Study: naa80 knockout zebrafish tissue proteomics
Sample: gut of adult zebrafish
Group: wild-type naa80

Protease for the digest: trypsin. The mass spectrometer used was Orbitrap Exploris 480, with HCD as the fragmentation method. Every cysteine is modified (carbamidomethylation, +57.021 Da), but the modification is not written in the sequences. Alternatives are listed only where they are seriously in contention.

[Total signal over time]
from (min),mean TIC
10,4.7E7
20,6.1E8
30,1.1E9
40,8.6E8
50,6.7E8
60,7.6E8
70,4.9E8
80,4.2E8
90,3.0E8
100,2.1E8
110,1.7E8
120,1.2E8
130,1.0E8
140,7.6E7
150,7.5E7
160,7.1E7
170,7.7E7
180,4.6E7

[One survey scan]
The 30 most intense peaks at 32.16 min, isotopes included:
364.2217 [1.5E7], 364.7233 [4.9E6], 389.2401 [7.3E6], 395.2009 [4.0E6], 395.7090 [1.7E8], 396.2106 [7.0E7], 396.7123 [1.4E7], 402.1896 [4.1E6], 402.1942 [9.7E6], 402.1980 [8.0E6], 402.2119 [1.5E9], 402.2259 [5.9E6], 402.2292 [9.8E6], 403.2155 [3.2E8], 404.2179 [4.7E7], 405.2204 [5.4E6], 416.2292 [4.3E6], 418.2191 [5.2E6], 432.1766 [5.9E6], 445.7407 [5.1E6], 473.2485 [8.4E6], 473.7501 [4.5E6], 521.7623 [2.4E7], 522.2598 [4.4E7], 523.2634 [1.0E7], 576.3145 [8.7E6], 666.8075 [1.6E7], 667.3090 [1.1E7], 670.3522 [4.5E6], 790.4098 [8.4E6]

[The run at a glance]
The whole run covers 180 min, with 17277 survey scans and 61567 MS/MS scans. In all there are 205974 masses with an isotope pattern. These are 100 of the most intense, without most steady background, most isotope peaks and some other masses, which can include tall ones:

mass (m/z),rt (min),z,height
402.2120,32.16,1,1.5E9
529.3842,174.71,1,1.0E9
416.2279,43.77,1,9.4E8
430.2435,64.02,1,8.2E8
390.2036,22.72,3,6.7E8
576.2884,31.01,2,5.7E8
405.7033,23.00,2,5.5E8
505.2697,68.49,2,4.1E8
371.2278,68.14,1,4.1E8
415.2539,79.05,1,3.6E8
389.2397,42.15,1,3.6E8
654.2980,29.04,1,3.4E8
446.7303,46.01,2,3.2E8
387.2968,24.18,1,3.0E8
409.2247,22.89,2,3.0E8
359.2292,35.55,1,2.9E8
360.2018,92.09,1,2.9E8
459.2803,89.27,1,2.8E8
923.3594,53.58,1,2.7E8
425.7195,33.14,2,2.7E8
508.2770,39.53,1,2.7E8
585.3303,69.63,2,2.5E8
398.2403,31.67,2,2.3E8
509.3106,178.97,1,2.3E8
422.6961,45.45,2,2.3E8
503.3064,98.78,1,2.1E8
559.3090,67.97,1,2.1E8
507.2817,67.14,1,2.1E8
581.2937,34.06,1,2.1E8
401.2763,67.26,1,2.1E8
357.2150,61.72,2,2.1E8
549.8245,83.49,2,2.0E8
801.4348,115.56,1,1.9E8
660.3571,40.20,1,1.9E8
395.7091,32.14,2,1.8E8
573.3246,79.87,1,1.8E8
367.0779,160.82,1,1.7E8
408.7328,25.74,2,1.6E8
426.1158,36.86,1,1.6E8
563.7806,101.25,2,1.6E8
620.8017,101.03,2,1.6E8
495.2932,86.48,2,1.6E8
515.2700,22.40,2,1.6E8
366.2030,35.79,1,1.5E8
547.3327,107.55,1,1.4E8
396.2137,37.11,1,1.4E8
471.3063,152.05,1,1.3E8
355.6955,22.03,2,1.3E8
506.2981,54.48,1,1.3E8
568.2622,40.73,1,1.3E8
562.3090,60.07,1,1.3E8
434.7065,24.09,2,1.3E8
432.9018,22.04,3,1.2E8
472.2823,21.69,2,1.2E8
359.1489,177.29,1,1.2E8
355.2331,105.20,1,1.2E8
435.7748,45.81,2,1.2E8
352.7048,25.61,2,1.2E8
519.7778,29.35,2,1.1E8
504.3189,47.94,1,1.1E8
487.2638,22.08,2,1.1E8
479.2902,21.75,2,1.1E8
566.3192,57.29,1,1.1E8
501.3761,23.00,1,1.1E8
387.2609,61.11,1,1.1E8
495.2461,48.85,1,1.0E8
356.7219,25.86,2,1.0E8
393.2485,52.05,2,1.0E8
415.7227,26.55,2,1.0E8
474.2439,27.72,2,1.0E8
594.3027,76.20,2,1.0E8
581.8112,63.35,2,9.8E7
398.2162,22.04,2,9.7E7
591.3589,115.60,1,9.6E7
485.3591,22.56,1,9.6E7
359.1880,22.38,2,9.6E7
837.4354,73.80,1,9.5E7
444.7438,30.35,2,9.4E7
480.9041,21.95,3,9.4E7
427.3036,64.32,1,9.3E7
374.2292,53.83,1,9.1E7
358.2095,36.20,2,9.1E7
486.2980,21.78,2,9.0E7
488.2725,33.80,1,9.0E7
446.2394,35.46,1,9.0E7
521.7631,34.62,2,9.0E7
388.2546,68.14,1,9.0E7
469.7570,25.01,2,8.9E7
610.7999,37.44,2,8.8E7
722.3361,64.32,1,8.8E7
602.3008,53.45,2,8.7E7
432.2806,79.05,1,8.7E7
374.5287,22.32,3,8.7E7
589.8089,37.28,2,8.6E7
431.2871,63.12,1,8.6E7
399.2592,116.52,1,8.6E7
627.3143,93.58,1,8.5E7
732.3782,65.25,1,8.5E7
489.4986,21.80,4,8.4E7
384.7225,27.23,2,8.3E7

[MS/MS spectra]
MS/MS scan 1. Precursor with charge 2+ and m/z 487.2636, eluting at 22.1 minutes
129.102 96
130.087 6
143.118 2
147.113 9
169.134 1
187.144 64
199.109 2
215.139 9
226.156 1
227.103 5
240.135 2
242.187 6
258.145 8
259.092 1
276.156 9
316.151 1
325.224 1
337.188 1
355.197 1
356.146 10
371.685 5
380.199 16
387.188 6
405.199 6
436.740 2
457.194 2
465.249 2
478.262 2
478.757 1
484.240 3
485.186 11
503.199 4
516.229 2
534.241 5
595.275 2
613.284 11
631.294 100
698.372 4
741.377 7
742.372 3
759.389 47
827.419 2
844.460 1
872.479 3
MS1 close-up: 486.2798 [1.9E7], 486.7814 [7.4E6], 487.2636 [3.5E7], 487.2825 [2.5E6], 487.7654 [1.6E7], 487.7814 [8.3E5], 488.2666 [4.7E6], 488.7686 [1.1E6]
Annotated peaks: y1 +K = 147.113, y2 +E = 276.156, y3 +E = 405.199, y4 +E = 534.241, y5 +P = 631.294, y5 2+ = 316.151, y6 +K = 759.389, y6 2+ = 380.199, y7 +L = 872.479, y7 2+ = 436.740, b2 +TL = 215.139, b6 = 698.372, b7 +E = 827.419, y1-H2O = 129.102, y1-NH3 = 130.087, y2-H2O = 258.145, y3-H2O = 387.188, y4-H2O = 516.229, y5-H2O = 613.284, y6-H2O = 741.377, y6-NH3 2+ = 371.685, b3-H2O = 325.224, a2 = 187.144, precursor-H2O 2+ = 478.262, int PE-CO = 199.109, int KP = 226.156, int PE = 227.103, int LK = 242.187, int EE = 259.092, int KPE-H2O = 337.188, int KPE = 355.197, int PEE = 356.146, int KPEE = 484.240, int PEEE = 485.186
Best hit: TLKPEEEK (confidence 99%)
Source protein: L-lactate dehydrogenase A chain (ldha, Q9PVK5)

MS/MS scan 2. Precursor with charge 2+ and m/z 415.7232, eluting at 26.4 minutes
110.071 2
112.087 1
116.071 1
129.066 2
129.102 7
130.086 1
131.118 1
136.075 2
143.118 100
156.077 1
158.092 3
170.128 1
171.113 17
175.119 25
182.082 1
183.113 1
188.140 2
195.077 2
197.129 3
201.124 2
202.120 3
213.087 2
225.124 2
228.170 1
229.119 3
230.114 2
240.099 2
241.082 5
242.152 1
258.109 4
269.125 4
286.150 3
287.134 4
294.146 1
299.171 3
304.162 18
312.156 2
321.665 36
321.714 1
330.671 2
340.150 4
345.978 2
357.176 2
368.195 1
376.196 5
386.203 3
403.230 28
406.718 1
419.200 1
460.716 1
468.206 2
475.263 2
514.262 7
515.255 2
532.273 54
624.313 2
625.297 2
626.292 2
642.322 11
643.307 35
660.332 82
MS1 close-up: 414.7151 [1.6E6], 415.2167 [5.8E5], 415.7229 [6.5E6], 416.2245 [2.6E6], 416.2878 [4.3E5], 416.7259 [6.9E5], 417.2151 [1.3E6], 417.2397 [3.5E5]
Annotated peaks: y1 +R = 175.119, y2 +E = 304.162, y3 +V = 403.230, y4 +E = 532.273, y5 +Q = 660.332, y5 2+ = 330.671, b2 +GL = 171.113, b3 +Q = 299.171, y1-NH3 = 158.092, y2-H2O = 286.150, y2-NH3 = 287.134, y3-NH3 = 386.203, y4-H2O = 514.262, y5-H2O = 642.322, y5-NH3 = 643.307, y5-H2O 2+ = 321.665, a2 = 143.118, precursor-H2O 2+ = 406.718, int EV-CO = 201.124, int EV = 229.119, int QE-CO = 230.114, int QE-H2O = 240.099, int LQ = 242.152, int QE = 258.109, int QEV = 357.176, immonium R-NH3 = 112.087
Best hit: GLQEVER (confidence 99%)
Source protein: Creatine kinase U-type, mitochondrial (ckmt1, Q7ZUN7)

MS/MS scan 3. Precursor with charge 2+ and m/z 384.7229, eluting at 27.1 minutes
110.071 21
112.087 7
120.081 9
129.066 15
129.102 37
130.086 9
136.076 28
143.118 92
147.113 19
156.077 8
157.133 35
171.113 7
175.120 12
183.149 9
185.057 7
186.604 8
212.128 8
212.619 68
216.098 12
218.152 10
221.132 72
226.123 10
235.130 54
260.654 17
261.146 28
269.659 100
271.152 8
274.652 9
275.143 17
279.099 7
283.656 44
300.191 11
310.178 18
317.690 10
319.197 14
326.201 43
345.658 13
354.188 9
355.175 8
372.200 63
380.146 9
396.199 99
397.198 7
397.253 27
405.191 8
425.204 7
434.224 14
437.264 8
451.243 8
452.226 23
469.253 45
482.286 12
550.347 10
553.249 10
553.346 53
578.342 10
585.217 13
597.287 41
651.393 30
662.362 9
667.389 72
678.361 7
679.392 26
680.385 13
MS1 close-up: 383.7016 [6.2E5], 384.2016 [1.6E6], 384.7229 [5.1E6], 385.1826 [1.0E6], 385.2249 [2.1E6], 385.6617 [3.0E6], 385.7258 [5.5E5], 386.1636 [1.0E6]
Annotated peaks: y3 +PLA = 300.191, y5 +RP = 553.346, y6 +N = 667.389, b2 +TN = 216.098, b3 +R = 372.200, b4 +P = 469.253, b4 2+ = 235.130, b5 2+ +P = 283.656, b6 +L = 679.392, b3-H2O = 354.188, b3-NH3 = 355.175, b4-H2O = 451.243, b4-NH3 = 452.226, b4-H2O 2+ = 226.123, b5-H2O 2+ = 274.652, b5-NH3 2+ = 275.143, b6-NH3 = 662.362, a6 = 651.393, immonium R-NH3 = 112.087
Best hit: TNRPPLA (confidence 98%)
Source protein: Ribosomal protein L18 (rpl18, Q6DGL0)

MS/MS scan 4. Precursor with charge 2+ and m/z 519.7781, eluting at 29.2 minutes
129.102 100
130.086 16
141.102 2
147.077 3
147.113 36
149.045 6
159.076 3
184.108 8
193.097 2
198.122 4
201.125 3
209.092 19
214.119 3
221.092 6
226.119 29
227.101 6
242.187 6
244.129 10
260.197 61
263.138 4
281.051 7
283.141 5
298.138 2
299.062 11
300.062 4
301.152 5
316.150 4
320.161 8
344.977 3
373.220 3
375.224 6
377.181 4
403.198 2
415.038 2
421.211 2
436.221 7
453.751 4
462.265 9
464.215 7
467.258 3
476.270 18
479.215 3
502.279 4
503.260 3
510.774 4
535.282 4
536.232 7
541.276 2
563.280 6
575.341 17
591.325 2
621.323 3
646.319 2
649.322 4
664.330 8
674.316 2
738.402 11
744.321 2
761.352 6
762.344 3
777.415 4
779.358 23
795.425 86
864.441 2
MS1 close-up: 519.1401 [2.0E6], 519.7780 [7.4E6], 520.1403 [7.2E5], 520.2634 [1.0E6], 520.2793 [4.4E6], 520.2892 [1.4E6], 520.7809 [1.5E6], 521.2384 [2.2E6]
Annotated peaks: y1 +K = 147.113, y2 +I = 260.197, y3 +D = 375.224, y4 +T = 476.270, y5 +V = 575.341, y6 +Y = 738.402, y7 +G = 795.425, y8 2+ +K = 462.265, b2 +DK = 244.129, b3 +G = 301.152, b4 +Y = 464.215, b5 +V = 563.280, b6 +T = 664.330, b7 +D = 779.358, y1-H2O = 129.102, y1-NH3 = 130.086, y2-H2O = 242.187, y7-H2O = 777.415, y8-NH3 2+ = 453.751, b2-H2O = 226.119, b2-NH3 = 227.101, b3-H2O = 283.141, b6-H2O = 646.319, b7-H2O = 761.352, a4 = 436.221, precursor-H2O 2+ = 510.774, int GY-CO = 193.097, int VT = 201.125, int GY = 221.092, int YV = 263.138, int VTD-H2O = 298.138, int VTD = 316.150, int GYV = 320.161, int GYVT = 421.211, int YVTD = 479.215
Best hit: DKGYVTDIK (confidence 99%)
Source protein: Cathepsin L.1 isoform X1 (ctsl.1, A0A8M2B577)

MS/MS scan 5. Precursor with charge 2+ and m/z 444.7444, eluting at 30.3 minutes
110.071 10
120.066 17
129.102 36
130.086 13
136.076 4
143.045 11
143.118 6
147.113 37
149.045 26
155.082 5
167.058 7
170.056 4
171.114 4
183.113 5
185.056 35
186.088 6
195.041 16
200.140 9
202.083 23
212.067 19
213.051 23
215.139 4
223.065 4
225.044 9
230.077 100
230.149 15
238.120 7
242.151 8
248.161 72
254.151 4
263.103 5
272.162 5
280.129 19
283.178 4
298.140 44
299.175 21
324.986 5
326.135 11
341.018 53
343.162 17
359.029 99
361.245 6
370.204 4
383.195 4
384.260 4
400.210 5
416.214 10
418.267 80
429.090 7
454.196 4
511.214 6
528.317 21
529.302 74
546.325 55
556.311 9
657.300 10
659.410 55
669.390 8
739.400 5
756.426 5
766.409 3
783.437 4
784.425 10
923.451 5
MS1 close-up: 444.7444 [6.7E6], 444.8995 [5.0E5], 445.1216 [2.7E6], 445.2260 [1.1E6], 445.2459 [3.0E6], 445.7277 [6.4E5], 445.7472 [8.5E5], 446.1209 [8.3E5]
Annotated peaks: y1 +K = 147.113, y2 +T = 248.161, y3 +I = 361.245, y4 +G = 418.267, y5 +Q = 546.325, y6 +I = 659.410, b2 +DN = 230.077, b3 +I = 343.162, y1-H2O = 129.102, y1-NH3 = 130.086, y2-H2O = 230.149, y5-H2O = 528.317, y5-NH3 = 529.302, y7-NH3 = 756.426, b2-H2O = 212.067, b2-NH3 = 213.051, b3-NH3 = 326.135, b4-NH3 = 454.196, b5-NH3 = 511.214, a2 = 202.083, int GI-CO = 143.118, int GI = 171.114, int QG = 186.088, int IT = 215.139, int IQ = 242.151, int GIT-H2O = 254.151, int GIT = 272.162
Best hit: DNIQGITK (confidence 99%)
Source protein: Histone H4 (LOC141381029, A0AC58IZ17)

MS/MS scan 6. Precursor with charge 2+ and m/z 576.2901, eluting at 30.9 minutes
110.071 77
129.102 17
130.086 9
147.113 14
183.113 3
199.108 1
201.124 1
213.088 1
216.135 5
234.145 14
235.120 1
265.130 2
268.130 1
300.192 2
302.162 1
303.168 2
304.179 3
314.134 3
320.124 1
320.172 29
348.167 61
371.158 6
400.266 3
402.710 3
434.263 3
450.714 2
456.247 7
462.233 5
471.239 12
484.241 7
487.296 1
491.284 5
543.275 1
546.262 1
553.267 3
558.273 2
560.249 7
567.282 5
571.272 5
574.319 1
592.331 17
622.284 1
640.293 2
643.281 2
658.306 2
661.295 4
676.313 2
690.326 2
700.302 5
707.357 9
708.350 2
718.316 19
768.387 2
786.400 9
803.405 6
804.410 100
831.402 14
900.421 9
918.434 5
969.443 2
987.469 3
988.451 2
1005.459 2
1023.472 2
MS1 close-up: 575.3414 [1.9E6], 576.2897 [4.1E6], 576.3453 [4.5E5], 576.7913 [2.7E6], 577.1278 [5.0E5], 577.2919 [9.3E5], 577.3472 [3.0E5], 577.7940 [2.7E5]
Annotated peaks: y1 +K = 147.113, y2 +S = 234.145, y4 +IS = 434.263, y5 +G = 491.284, y6 +T = 592.331, y7 +D = 707.357, y8 +P = 804.410, y8 2+ = 402.710, y9 2+ +H = 471.239, b3 +[-17.0265]-QVH = 348.167, b5 +PD = 560.249, b6 +T = 661.295, b7 +G = 718.316, b8 +I = 831.402, b9 +S = 918.434, b10 +S = 1005.459, y1-H2O = 129.102, y1-NH3 = 130.086, y2-H2O = 216.135, y3-H2O = 303.168, y6-H2O = 574.319, y7-NH3 = 690.326, y8-H2O = 786.400, y9-H2O 2+ = 462.233, b6-H2O = 643.281, b7-H2O = 700.302, b9-H2O = 900.421, b9-H2O 2+ = 450.714, a2 = 183.113, a3 = 320.172, a8 = 803.405, precursor-H2O 2+ = 567.282, int IS = 201.124, int PD = 213.088, int HP = 235.120, int PDT = 314.134, int PDTG = 371.158, int PDTGI = 484.241, int PDTGIS = 571.272, immonium H = 110.071
Best hit: [-17.0265]-QVHPDTGISSK (confidence 99%)
Source protein: Histone cluster 1 H2A family member 4 (hist1h2a4, A0AC58IZF0) (or a close relative)

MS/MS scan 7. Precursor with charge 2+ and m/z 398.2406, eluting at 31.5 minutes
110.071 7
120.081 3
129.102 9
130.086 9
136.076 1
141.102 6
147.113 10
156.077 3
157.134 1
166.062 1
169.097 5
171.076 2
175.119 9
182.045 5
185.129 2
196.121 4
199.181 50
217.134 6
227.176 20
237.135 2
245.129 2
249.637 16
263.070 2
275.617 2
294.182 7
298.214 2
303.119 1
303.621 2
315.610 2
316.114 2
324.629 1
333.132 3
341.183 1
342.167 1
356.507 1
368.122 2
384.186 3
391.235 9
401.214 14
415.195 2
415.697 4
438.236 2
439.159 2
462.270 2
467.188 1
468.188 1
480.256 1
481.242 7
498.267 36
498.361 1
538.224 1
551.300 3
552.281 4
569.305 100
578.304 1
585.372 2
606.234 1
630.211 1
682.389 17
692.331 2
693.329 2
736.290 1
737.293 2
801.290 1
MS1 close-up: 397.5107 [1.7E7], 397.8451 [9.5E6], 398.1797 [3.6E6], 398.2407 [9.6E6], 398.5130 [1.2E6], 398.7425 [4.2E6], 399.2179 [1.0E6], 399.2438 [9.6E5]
Annotated peaks: y1 +R = 175.119, y3 +PE = 401.214, y4 +P = 498.267, y4 2+ = 249.637, y5 +A = 569.305, y6 +I = 682.389, b2 +II = 227.176, b3 +A = 298.214, y3-NH3 = 384.186, y4-H2O = 480.256, y4-NH3 = 481.242, y5-NH3 = 552.281, a2 = 199.181, int AP-CO = 141.102, int IA-CO = 157.134, int AP = 169.097, int IA = 185.129
Best hit: IIAPPER (confidence 99%)
Source protein: Actin, cytoplasmic 1 (actba, Q7ZVI7) (or a close relative)

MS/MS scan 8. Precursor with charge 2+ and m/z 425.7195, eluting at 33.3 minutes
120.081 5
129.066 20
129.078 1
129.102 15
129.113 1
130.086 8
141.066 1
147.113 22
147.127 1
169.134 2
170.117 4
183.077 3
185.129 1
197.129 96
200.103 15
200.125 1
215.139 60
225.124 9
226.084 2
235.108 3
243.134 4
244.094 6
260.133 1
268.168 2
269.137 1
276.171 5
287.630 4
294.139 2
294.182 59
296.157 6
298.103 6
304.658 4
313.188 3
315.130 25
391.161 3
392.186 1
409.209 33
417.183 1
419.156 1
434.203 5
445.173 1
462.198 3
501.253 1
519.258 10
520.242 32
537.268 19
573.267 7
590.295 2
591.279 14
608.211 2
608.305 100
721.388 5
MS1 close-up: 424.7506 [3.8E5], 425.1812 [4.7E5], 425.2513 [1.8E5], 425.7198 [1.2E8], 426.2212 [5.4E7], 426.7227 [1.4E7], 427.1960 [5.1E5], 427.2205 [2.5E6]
Annotated peaks: y1 +K = 147.113, y2 +F = 294.182, y3 +D = 409.209, y4 +Q = 537.268, y4 2+ = 269.137, y5 +A = 608.305, y5 2+ = 304.658, y6 +I = 721.388, b2 +EI = 243.134, y1-H2O = 129.102, y1-NH3 = 130.086, y2-H2O = 276.171, y3-NH3 = 392.186, y4-H2O = 519.258, y4-NH3 = 520.242, y4-H2O 2+ = 260.133, y5-H2O = 590.295, y5-NH3 = 591.279, b2-H2O = 225.124, a2 = 215.139, int IA = 185.129, int AQ = 200.103, int QD = 244.094, int IAQ = 313.188, int AQD = 315.130, int QDF = 391.161, int AQDF = 462.198, immonium F = 120.081
Best hit: EIAQDFK (confidence 99%)
Source protein: Histone H3.3 (h3f3a, Q6PI20) (or a close relative)

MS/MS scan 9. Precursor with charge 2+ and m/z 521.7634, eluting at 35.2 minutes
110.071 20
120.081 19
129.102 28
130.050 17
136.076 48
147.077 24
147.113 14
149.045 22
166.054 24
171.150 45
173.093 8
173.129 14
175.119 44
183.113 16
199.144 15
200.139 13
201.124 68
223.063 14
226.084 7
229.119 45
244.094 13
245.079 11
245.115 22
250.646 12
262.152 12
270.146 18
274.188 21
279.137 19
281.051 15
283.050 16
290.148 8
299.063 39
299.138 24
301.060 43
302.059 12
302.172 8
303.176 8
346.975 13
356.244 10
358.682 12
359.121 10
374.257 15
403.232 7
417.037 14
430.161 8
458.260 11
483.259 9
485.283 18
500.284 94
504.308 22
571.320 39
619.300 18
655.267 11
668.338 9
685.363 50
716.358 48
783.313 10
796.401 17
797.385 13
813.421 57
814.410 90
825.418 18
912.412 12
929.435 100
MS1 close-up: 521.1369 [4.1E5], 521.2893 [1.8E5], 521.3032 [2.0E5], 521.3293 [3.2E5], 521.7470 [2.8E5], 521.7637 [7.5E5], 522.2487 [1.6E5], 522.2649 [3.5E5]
Annotated peaks: y1 +R = 175.119, y2 +D = 290.148, y3 +L = 403.232, y4 +P = 500.284, y4 2+ = 250.646, y5 +A = 571.320, y6 +N = 685.363, y7 +E = 814.410, y8 +D = 929.435, b2 +ID = 229.119, y4-NH3 = 483.259, y6-NH3 = 668.338, y7-H2O = 796.401, y7-NH3 = 797.385, y8-NH3 = 912.412, a2 = 201.124, int EN-H2O = 226.084, int EN = 244.094, int DE = 245.079, int DEN = 359.121, int DENA = 430.161
Best hit: IDENAPLDR (confidence 99%)
Source protein: Alcohol dehydrogenase 8a (adh8a, Q6P0S5)

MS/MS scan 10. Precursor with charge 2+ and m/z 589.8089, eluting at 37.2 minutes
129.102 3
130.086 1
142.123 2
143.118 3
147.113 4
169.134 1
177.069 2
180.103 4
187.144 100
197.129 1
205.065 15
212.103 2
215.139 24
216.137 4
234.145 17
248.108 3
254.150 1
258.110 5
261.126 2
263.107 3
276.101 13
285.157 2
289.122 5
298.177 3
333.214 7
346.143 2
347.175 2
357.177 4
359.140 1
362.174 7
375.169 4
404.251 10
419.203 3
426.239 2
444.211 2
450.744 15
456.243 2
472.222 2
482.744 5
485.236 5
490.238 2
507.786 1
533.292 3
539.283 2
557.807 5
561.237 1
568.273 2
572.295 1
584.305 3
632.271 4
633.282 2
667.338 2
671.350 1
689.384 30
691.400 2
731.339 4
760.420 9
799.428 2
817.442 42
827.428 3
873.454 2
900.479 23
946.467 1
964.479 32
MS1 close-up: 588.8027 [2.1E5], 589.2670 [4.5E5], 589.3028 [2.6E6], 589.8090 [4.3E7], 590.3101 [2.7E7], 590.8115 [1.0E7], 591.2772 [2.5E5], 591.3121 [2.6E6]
Annotated peaks: y1 +K = 147.113, y2 +S = 234.145, y3 +V = 333.214, y4 +A = 404.251, y5 +E = 533.292, y7 +VG = 689.384, y8 +A = 760.420, y9 +G = 817.442, y10 +M[+15.9949] = 964.479, y10 2+ = 482.744, y11 2+ +I = 539.283, b2 +TI = 215.139, b3 +M[+15.9949] = 362.174, b5 +GA = 490.238, y1-H2O = 129.102, y1-NH3 = 130.086, y2-H2O = 216.137, y9-H2O = 799.428, y10-CH4SO = 900.479, y10-H2O = 946.467, y10-CH4SO 2+ = 450.744, b2-H2O = 197.129, b3-CH4SO = 298.177, b5-H2O = 472.222, a2 = 187.144, precursor-CH4SO 2+ = 557.807, int M[+15.9949]G-CO = 177.069, int M[+15.9949]G = 205.065, int GEA = 258.110, int IM[+15.9949] = 261.126, int M[+15.9949]GA = 276.101, int GAVG = 285.157, int AVGE = 357.177, int M[+15.9949]GAV = 375.169
Best hit: TIM[+15.9949]GAVGEAVSK (confidence 99%)
Source protein: a variant or close relative of Hemoglobin subunit alpha (hbaa1, Q90487)

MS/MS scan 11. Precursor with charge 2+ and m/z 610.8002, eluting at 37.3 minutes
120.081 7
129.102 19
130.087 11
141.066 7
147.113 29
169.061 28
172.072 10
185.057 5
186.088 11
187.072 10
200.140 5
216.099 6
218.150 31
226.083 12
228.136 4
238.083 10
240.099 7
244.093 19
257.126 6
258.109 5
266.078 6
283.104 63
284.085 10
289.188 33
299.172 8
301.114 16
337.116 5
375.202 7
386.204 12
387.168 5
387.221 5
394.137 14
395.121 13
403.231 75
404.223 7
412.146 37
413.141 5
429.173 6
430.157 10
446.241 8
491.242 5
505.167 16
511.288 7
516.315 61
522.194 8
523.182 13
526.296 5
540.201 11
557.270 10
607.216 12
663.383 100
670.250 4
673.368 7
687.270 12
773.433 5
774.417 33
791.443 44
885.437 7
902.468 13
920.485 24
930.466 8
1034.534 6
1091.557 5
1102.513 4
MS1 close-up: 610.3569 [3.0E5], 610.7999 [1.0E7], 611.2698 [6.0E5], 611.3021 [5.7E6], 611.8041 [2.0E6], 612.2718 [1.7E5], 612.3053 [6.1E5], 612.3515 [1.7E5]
Annotated peaks: y1 +K = 147.113, y2 +A = 218.150, y3 +A = 289.188, y4 +N = 403.231, y5 +I = 516.315, y6 +F = 663.383, y7 +Q = 791.443, y8 +E = 920.485, y9 +N = 1034.534, y10 +G = 1091.557, b2 +EG = 187.072, b3 +N = 301.114, b4 +E = 430.157, y1-H2O = 129.102, y1-NH3 = 130.087, y2-H2O = 200.140, y4-NH3 = 386.204, y7-NH3 = 774.417, y8-H2O = 902.468, b2-H2O = 169.061, b3-H2O = 283.104, b3-NH3 = 284.085, b4-H2O = 412.146, b5-H2O = 540.201, b6-H2O = 687.270, int GN = 172.072, int NA = 186.088, int NE-CO = 216.099, int NE-H2O = 226.083, int IN = 228.136, int EQ-H2O = 240.099, int NE = 244.093, int NAA = 257.126, int EQ = 258.109, int INA = 299.172, int FIN = 375.202, int GNEQ = 429.173, int FINA = 446.241, immonium F = 120.081
Best hit: EGNEQFINAAK (confidence 99%)
Source protein: Trypsin (P00761, Sus scrofa), a common contaminant

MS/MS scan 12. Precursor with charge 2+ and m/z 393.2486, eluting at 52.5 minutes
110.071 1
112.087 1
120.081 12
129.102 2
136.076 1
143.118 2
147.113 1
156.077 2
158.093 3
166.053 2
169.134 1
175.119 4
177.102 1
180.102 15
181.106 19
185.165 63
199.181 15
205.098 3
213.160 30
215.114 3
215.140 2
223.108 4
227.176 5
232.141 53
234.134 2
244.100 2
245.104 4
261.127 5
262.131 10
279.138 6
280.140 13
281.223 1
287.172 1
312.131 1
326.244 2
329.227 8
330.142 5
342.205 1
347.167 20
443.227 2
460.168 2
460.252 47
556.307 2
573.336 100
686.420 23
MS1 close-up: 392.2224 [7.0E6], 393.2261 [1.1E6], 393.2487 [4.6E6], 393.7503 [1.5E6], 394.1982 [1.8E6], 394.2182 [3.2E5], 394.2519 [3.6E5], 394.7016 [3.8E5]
Annotated peaks: y1 +R = 175.119, y2 +G = 232.141, y3 +D = 347.167, y4 +I = 460.252, y5 +I = 573.336, y5 2+ = 287.172, y6 +L = 686.420, b2 +VL = 213.160, b3 +I = 326.244, y1-NH3 = 158.093, y2-NH3 = 215.114, y3-NH3 = 330.142, y4-NH3 = 443.227, y5-NH3 = 556.307, a2 = 185.165, int LI-CO = 199.181, int LI = 227.176, int IID = 342.205, immonium R-NH3 = 112.087
Best hit: VLIIDGR (confidence 99%)
Source protein: Large ribosomal subunit protein uL13 (rpl13a, Q1LYB7)

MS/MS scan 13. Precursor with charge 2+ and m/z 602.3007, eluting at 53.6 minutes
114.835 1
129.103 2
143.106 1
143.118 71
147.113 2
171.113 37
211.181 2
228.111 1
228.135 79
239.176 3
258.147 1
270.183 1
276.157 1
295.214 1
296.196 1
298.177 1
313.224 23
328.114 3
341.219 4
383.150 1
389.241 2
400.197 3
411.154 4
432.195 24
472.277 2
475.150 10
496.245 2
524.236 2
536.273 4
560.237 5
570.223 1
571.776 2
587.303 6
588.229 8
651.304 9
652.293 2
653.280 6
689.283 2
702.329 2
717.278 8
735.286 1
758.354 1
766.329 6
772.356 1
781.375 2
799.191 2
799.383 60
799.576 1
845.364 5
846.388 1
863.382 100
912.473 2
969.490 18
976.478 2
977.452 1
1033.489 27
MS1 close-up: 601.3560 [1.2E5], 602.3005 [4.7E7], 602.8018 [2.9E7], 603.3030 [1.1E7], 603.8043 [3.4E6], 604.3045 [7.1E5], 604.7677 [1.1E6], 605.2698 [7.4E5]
Annotated peaks: y1 +K = 147.113, y2 +E = 276.157, y3 +I = 389.241, y4 +M[+15.9949] = 536.273, y5 +D = 651.304, y6 +D = 766.329, y7 +P = 863.382, y7 2+ = 432.195, y9 +GL = 1033.489, b2 +AV = 171.113, b3 +G = 228.135, b4 +L = 341.219, y1-H2O = 129.103, y2-H2O = 258.147, y4-CH4SO = 472.277, y5-CH4SO = 587.303, y6-CH4SO = 702.329, y7-CH4SO = 799.383, y7-H2O = 845.364, y7-CH4SO 2+ = 400.197, y8-CH4SO = 912.473, y9-CH4SO = 969.490, a2 = 143.118, a4 = 313.224, int VGL = 270.183, int PDD = 328.114, int PDDM[+15.9949] = 475.150, int PDDM[+15.9949]IE = 717.278
Best hit: AVGLPDDM[+15.9949]IEK (confidence 99%)
Source protein: Fatty acid binding protein 1-B.1 (fabp1b.1, Q4VBT1)

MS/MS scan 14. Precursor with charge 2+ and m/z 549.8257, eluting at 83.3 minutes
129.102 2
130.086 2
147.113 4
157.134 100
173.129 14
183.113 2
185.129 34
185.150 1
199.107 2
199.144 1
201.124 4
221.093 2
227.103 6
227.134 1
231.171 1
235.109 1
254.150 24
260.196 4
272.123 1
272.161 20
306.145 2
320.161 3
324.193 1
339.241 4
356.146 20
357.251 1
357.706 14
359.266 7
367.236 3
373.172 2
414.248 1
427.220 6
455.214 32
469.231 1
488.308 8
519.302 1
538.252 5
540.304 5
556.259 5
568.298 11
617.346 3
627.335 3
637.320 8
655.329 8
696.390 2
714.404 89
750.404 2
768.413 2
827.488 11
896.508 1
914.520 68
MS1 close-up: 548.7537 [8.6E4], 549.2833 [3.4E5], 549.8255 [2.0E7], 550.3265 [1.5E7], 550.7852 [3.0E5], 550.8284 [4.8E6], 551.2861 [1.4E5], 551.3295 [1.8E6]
Annotated peaks: y1 +K = 147.113, y2 +I = 260.196, y3 +V = 359.266, y4 +E = 488.308, y5 +E = 617.346, y6 +P = 714.404, y6 2+ = 357.706, y7 +L = 827.488, y7 2+ = 414.248, y8 +S = 914.520, b2 +AI = 185.129, b3 +S = 272.161, y1-H2O = 129.102, y1-NH3 = 130.086, y6-H2O = 696.390, y8-H2O = 896.508, b3-H2O = 254.150, b4-H2O = 367.236, a2 = 157.134, int IS-CO = 173.129, int IS-H2O = 183.113, int PE-CO = 199.107, int IS = 201.124, int PE = 227.103, int PEE = 356.146, int SLPE = 427.220, int PEEV = 455.214, int LPEE = 469.231, int PEEVI = 568.298
Best hit: AISLPEEVIK (confidence 99%)
Source protein: Fatty acid-binding protein 10-A, liver basic (fabp10a, Q9I8L5)

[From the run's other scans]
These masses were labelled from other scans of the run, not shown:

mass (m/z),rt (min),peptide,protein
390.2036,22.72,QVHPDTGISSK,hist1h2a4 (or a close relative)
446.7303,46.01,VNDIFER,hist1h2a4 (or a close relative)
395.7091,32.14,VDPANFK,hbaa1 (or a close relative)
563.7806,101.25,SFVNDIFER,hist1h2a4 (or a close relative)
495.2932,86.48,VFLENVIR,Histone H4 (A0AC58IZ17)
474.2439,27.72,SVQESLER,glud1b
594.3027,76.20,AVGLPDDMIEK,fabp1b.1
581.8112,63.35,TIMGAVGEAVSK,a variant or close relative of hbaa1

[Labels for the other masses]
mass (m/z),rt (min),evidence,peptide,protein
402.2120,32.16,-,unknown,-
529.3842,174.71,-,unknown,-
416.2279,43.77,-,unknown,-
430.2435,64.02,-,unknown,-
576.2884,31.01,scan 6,[-17.0265]-QVHPDTGISSK,hist1h2a4 (or a close relative)
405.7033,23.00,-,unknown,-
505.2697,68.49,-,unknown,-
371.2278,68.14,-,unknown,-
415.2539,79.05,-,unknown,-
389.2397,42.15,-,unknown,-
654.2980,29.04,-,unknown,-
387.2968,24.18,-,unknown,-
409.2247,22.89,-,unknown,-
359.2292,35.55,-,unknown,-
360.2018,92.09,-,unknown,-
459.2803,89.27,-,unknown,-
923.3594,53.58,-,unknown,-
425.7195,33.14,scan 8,EIAQDFK,h3f3a (or a close relative)
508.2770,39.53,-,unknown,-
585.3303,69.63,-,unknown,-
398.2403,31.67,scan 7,IIAPPER,actba (or a close relative)
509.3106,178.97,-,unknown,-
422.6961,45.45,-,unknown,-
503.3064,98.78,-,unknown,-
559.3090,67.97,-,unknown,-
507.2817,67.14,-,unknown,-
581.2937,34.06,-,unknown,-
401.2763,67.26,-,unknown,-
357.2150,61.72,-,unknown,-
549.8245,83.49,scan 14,AISLPEEVIK,fabp10a
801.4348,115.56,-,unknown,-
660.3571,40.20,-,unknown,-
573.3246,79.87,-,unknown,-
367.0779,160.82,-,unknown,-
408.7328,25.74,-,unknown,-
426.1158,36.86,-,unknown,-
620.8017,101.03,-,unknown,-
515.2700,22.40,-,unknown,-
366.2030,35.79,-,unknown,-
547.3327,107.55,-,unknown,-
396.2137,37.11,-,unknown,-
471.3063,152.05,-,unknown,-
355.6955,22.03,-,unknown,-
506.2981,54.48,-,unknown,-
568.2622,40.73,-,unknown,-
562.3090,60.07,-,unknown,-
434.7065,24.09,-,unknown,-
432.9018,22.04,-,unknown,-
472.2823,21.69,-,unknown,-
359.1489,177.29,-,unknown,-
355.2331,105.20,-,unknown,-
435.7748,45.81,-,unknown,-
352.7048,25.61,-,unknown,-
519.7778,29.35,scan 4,DKGYVTDIK,ctsl.1
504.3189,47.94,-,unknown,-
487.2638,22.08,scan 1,TLKPEEEK,ldha
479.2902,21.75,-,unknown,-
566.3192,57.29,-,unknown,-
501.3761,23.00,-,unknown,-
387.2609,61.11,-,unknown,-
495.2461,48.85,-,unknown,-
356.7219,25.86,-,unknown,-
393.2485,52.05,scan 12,VLIIDGR,rpl13a
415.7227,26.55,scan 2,GLQEVER,ckmt1
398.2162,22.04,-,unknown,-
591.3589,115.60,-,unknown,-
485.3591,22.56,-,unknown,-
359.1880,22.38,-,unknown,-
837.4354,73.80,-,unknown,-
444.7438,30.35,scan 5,DNIQGITK,Histone H4 (A0AC58IZ17)
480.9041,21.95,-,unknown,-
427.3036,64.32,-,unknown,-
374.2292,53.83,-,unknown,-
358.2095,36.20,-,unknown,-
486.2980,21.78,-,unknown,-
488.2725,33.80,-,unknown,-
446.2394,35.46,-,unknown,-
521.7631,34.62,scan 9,IDENAPLDR,adh8a
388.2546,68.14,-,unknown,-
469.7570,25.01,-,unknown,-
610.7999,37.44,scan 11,EGNEQFINAAK,"Trypsin (P00761) of Sus scrofa, a contaminant"
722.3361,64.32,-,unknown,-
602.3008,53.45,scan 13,AVGLPDDM[+15.9949]IEK,fabp1b.1
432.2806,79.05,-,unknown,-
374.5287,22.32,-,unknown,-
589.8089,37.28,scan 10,TIM[+15.9949]GAVGEAVSK,a variant or close relative of hbaa1
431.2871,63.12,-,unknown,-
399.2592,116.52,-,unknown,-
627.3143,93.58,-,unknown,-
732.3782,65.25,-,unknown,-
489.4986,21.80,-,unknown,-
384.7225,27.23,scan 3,TNRPPLA,rpl18

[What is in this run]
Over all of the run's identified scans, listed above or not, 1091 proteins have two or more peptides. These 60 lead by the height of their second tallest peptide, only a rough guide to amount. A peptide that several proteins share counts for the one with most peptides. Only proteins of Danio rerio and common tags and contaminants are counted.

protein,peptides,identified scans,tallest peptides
"Histone cluster 1 H2A family member 4 (hist1h2a4, A0AC58IZF0)",26,58,6.7E8 4.2E8 3.2E8
"Hemoglobin subunit alpha (hbaa1, Q90487)",27,80,1.8E8 9.8E7 2.0E7
"Histone H4 (LOC141381029, A0AC58IZ17)",12,29,1.6E8 9.4E7 6.2E7
"Small ribosomal subunit protein uS4 (rps9, Q6P5M3)",14,21,1.0E8 8.6E7 2.6E7
"Alcohol dehydrogenase 8a (adh8a, Q6P0S5)",38,71,9.0E7 7.8E7 3.9E7
"Fatty acid-binding protein 10-A, liver basic (fabp10a, Q9I8L5)",18,29,2.0E8 7.5E7 1.6E7
"pancreatic elastase (cela1.6, Q6AZC0)",18,24,7.9E7 7.2E7 7.1E7
"glutamate dehydrogenase [NAD(P)(+)] (glud1b, Q6P3L9)",65,96,1.0E8 6.5E7 6.1E7
"Large ribosomal subunit protein uL30 (rpl7, Q6Q417)",21,26,6.2E7 5.7E7 2.3E7
"Fatty acid binding protein 1-B.1 (fabp1b.1, Q4VBT1)",9,32,1.0E8 5.3E7 8.4E6
"Creatine kinase U-type, mitochondrial (ckmt1, Q7ZUN7)",22,33,1.0E8 4.8E7 3.2E7
"Hemoglobin subunit beta-2 (ba2, Q90485)",21,58,6.4E7 4.7E7 2.2E7
"Alcohol dehydrogenase 8b isoform X1 (adh8b, A0AC58H0Q9)",26,45,5.0E7 4.7E7 2.6E7
"Fatty acid-binding protein, intestinal (fabp2, Q8AX65)",13,15,5.0E7 4.5E7 2.8E7
"Actin, cytoplasmic 1 (actba, Q7ZVI7) (or a close relative)",35,50,2.3E8 4.3E7 2.7E7
"ATP synthase subunit alpha (atp5fa1, Q08BA1)",30,39,5.3E7 4.0E7 3.7E7
"L-lactate dehydrogenase B-A chain (ldhba, Q9PVK4)",22,34,5.2E7 4.0E7 2.7E7
"Large ribosomal subunit protein uL13 (rpl13a, Q1LYB7)",11,19,1.0E8 4.0E7 1.0E7
"Large ribosomal subunit protein eL14 (rpl14, Q6DRN7)",12,15,6.2E7 4.0E7 3.3E7
"pancreatic elastase II (ela2l, Q7SZ51)",17,27,6.3E7 3.9E7 2.2E7
"Ribosomal protein L18 (rpl18, Q6DGL0)",11,12,8.3E7 3.9E7 3.4E7
"Keratin, type II cytoskeletal 8 (krt8, Q6NWF6)",37,49,5.4E7 3.6E7 2.4E7
"Calmodulin (calm1a, Q6PI52)",16,28,5.8E7 3.5E7 1.4E7
"Fructose-bisphosphate aldolase B (aldob, Q8JH71)",25,34,5.1E7 3.4E7 3.2E7
"Cathepsin L.1 isoform X1 (ctsl.1, A0A8M2B577)",13,19,1.1E8 3.4E7 2.2E7
"Small ribosomal subunit protein uS5 (rps2, Q6NWC3)",19,22,5.0E7 3.3E7 2.8E7
"Endoplasmic reticulum chaperone BIP (hspa5, Q7SZD3)",18,26,4.2E7 3.0E7 2.6E7
"Small ribosomal subunit protein uS8 (rps15a, Q6Q420)",12,20,3.7E7 3.0E7 8.2E6
"Ependymin (epdl2, F1R8R9)",11,13,4.1E7 3.0E7 1.8E7
"Glyceraldehyde-3-phosphate dehydrogenase (gapdh, Q5XJ10)",33,43,3.0E7 2.8E7 2.2E7
"Fructose-1,6-bisphosphatase 1 (fbp1b, Q7T337)",19,22,3.3E7 2.8E7 2.2E7
"Vitellogenin 2 (vtg2, Q1MTC4)",70,91,3.8E7 2.6E7 2.2E7
"Large ribosomal subunit protein uL10 (rplp0, Q9PV90)",12,15,5.1E7 2.6E7 2.5E7
"Vitellogenin 1 (vtg1, Q1LWN2)",33,60,3.2E7 2.5E7 1.9E7
"Catalase (cat, A0A8M1PAV5)",14,20,3.7E7 2.5E7 8.1E6
"adenosylhomocysteinase (ahcy, Q803T5)",44,65,7.0E7 2.3E7 2.3E7
"Small ribosomal subunit protein uS7 (rps5, Q8JHH3)",12,14,3.6E7 2.3E7 1.8E7
"Large ribosomal subunit protein uL2 (rpl8, Q6P0V6)",11,12,3.9E7 2.3E7 7.1E6
"Small ribosomal subunit protein RACK1 (gnb2l1, O42248)",24,27,2.2E7 2.2E7 1.8E7
"Protein disulfide-isomerase A2 isoform X1 (pdia2, A0AC58HIL2)",17,23,3.9E7 2.2E7 2.9E6
"Tropomyosin 2 (beta) (tpm2, A0A0R4IM99)",17,21,5.0E7 2.2E7 2.1E7
"Uncharacterized protein ces2b (ces2b, A0A8M9PZ17)",53,73,3.6E7 2.1E7 1.9E7
"Keratin, type I cytoskeletal 18 (krt18, Q7ZTS4)",24,34,5.3E7 2.1E7 1.8E7
"L-lactate dehydrogenase A chain (ldha, Q9PVK5)",14,24,1.1E8 2.1E7 1.1E7
"DNA-(apurinic or apyrimidinic site) lyase (rps3, Q7ZVD9)",13,19,3.5E7 2.1E7 7.7E6
"10 kDa heat shock protein, mitochondrial (hspe1, Q6IQI7)",6,8,3.8E7 2.1E7 8.5E6
"Villin-1 (vil1, F1QVU3)",30,42,2.4E7 2.0E7 1.0E7
"Trypsin (P00761, Sus scrofa), a common contaminant",18,29,8.8E7 2.0E7 2.0E7
"Elongation factor 2b (eef2b, Q6P3J5)",31,40,2.8E7 1.9E7 6.3E6
"Elastase 3 like isoform X1 (ela3l, A0A8M9QDY3)",22,25,5.4E7 1.9E7 4.0E6
"Small ribosomal subunit protein eS4 (rps4x, Q642H9)",18,25,2.2E7 1.9E7 1.6E7
"Annexin A4 isoform X1 (anxa4, A0AC58GJ28)",15,18,2.2E7 1.9E7 1.2E7
"Serine protease 59, tandem duplicate 2 isoform X1 (prss59.2, A0AC58HF42)",17,21,3.6E7 1.8E7 4.9E6
"Proteasome subunit beta type-1 (psmb1, Q6DRF3)",6,9,2.1E7 1.8E7 1.6E7
"Cellular retinol-binding protein type II (rbp2a, Q8UVG6)",11,21,2.5E7 1.7E7 7.1E6
"Small ribosomal subunit protein uS13 (rps18, Q8JGS9)",4,4,2.8E7 1.7E7 1.1E6
"Malate dehydrogenase (mdh2, Q7T334)",24,33,2.3E7 1.6E7 1.1E7
"Large ribosomal subunit protein uL18 (rpl5b, Q6IQB1)",11,23,1.6E7 1.6E7 4.1E6
"Proteasome subunit alpha type (psma3, Q4V918)",11,14,1.7E7 1.5E7 1.4E7
"Glutathione peroxidase (gpx1b, A0A8M1N295)",10,13,2.1E7 1.5E7 8.7E6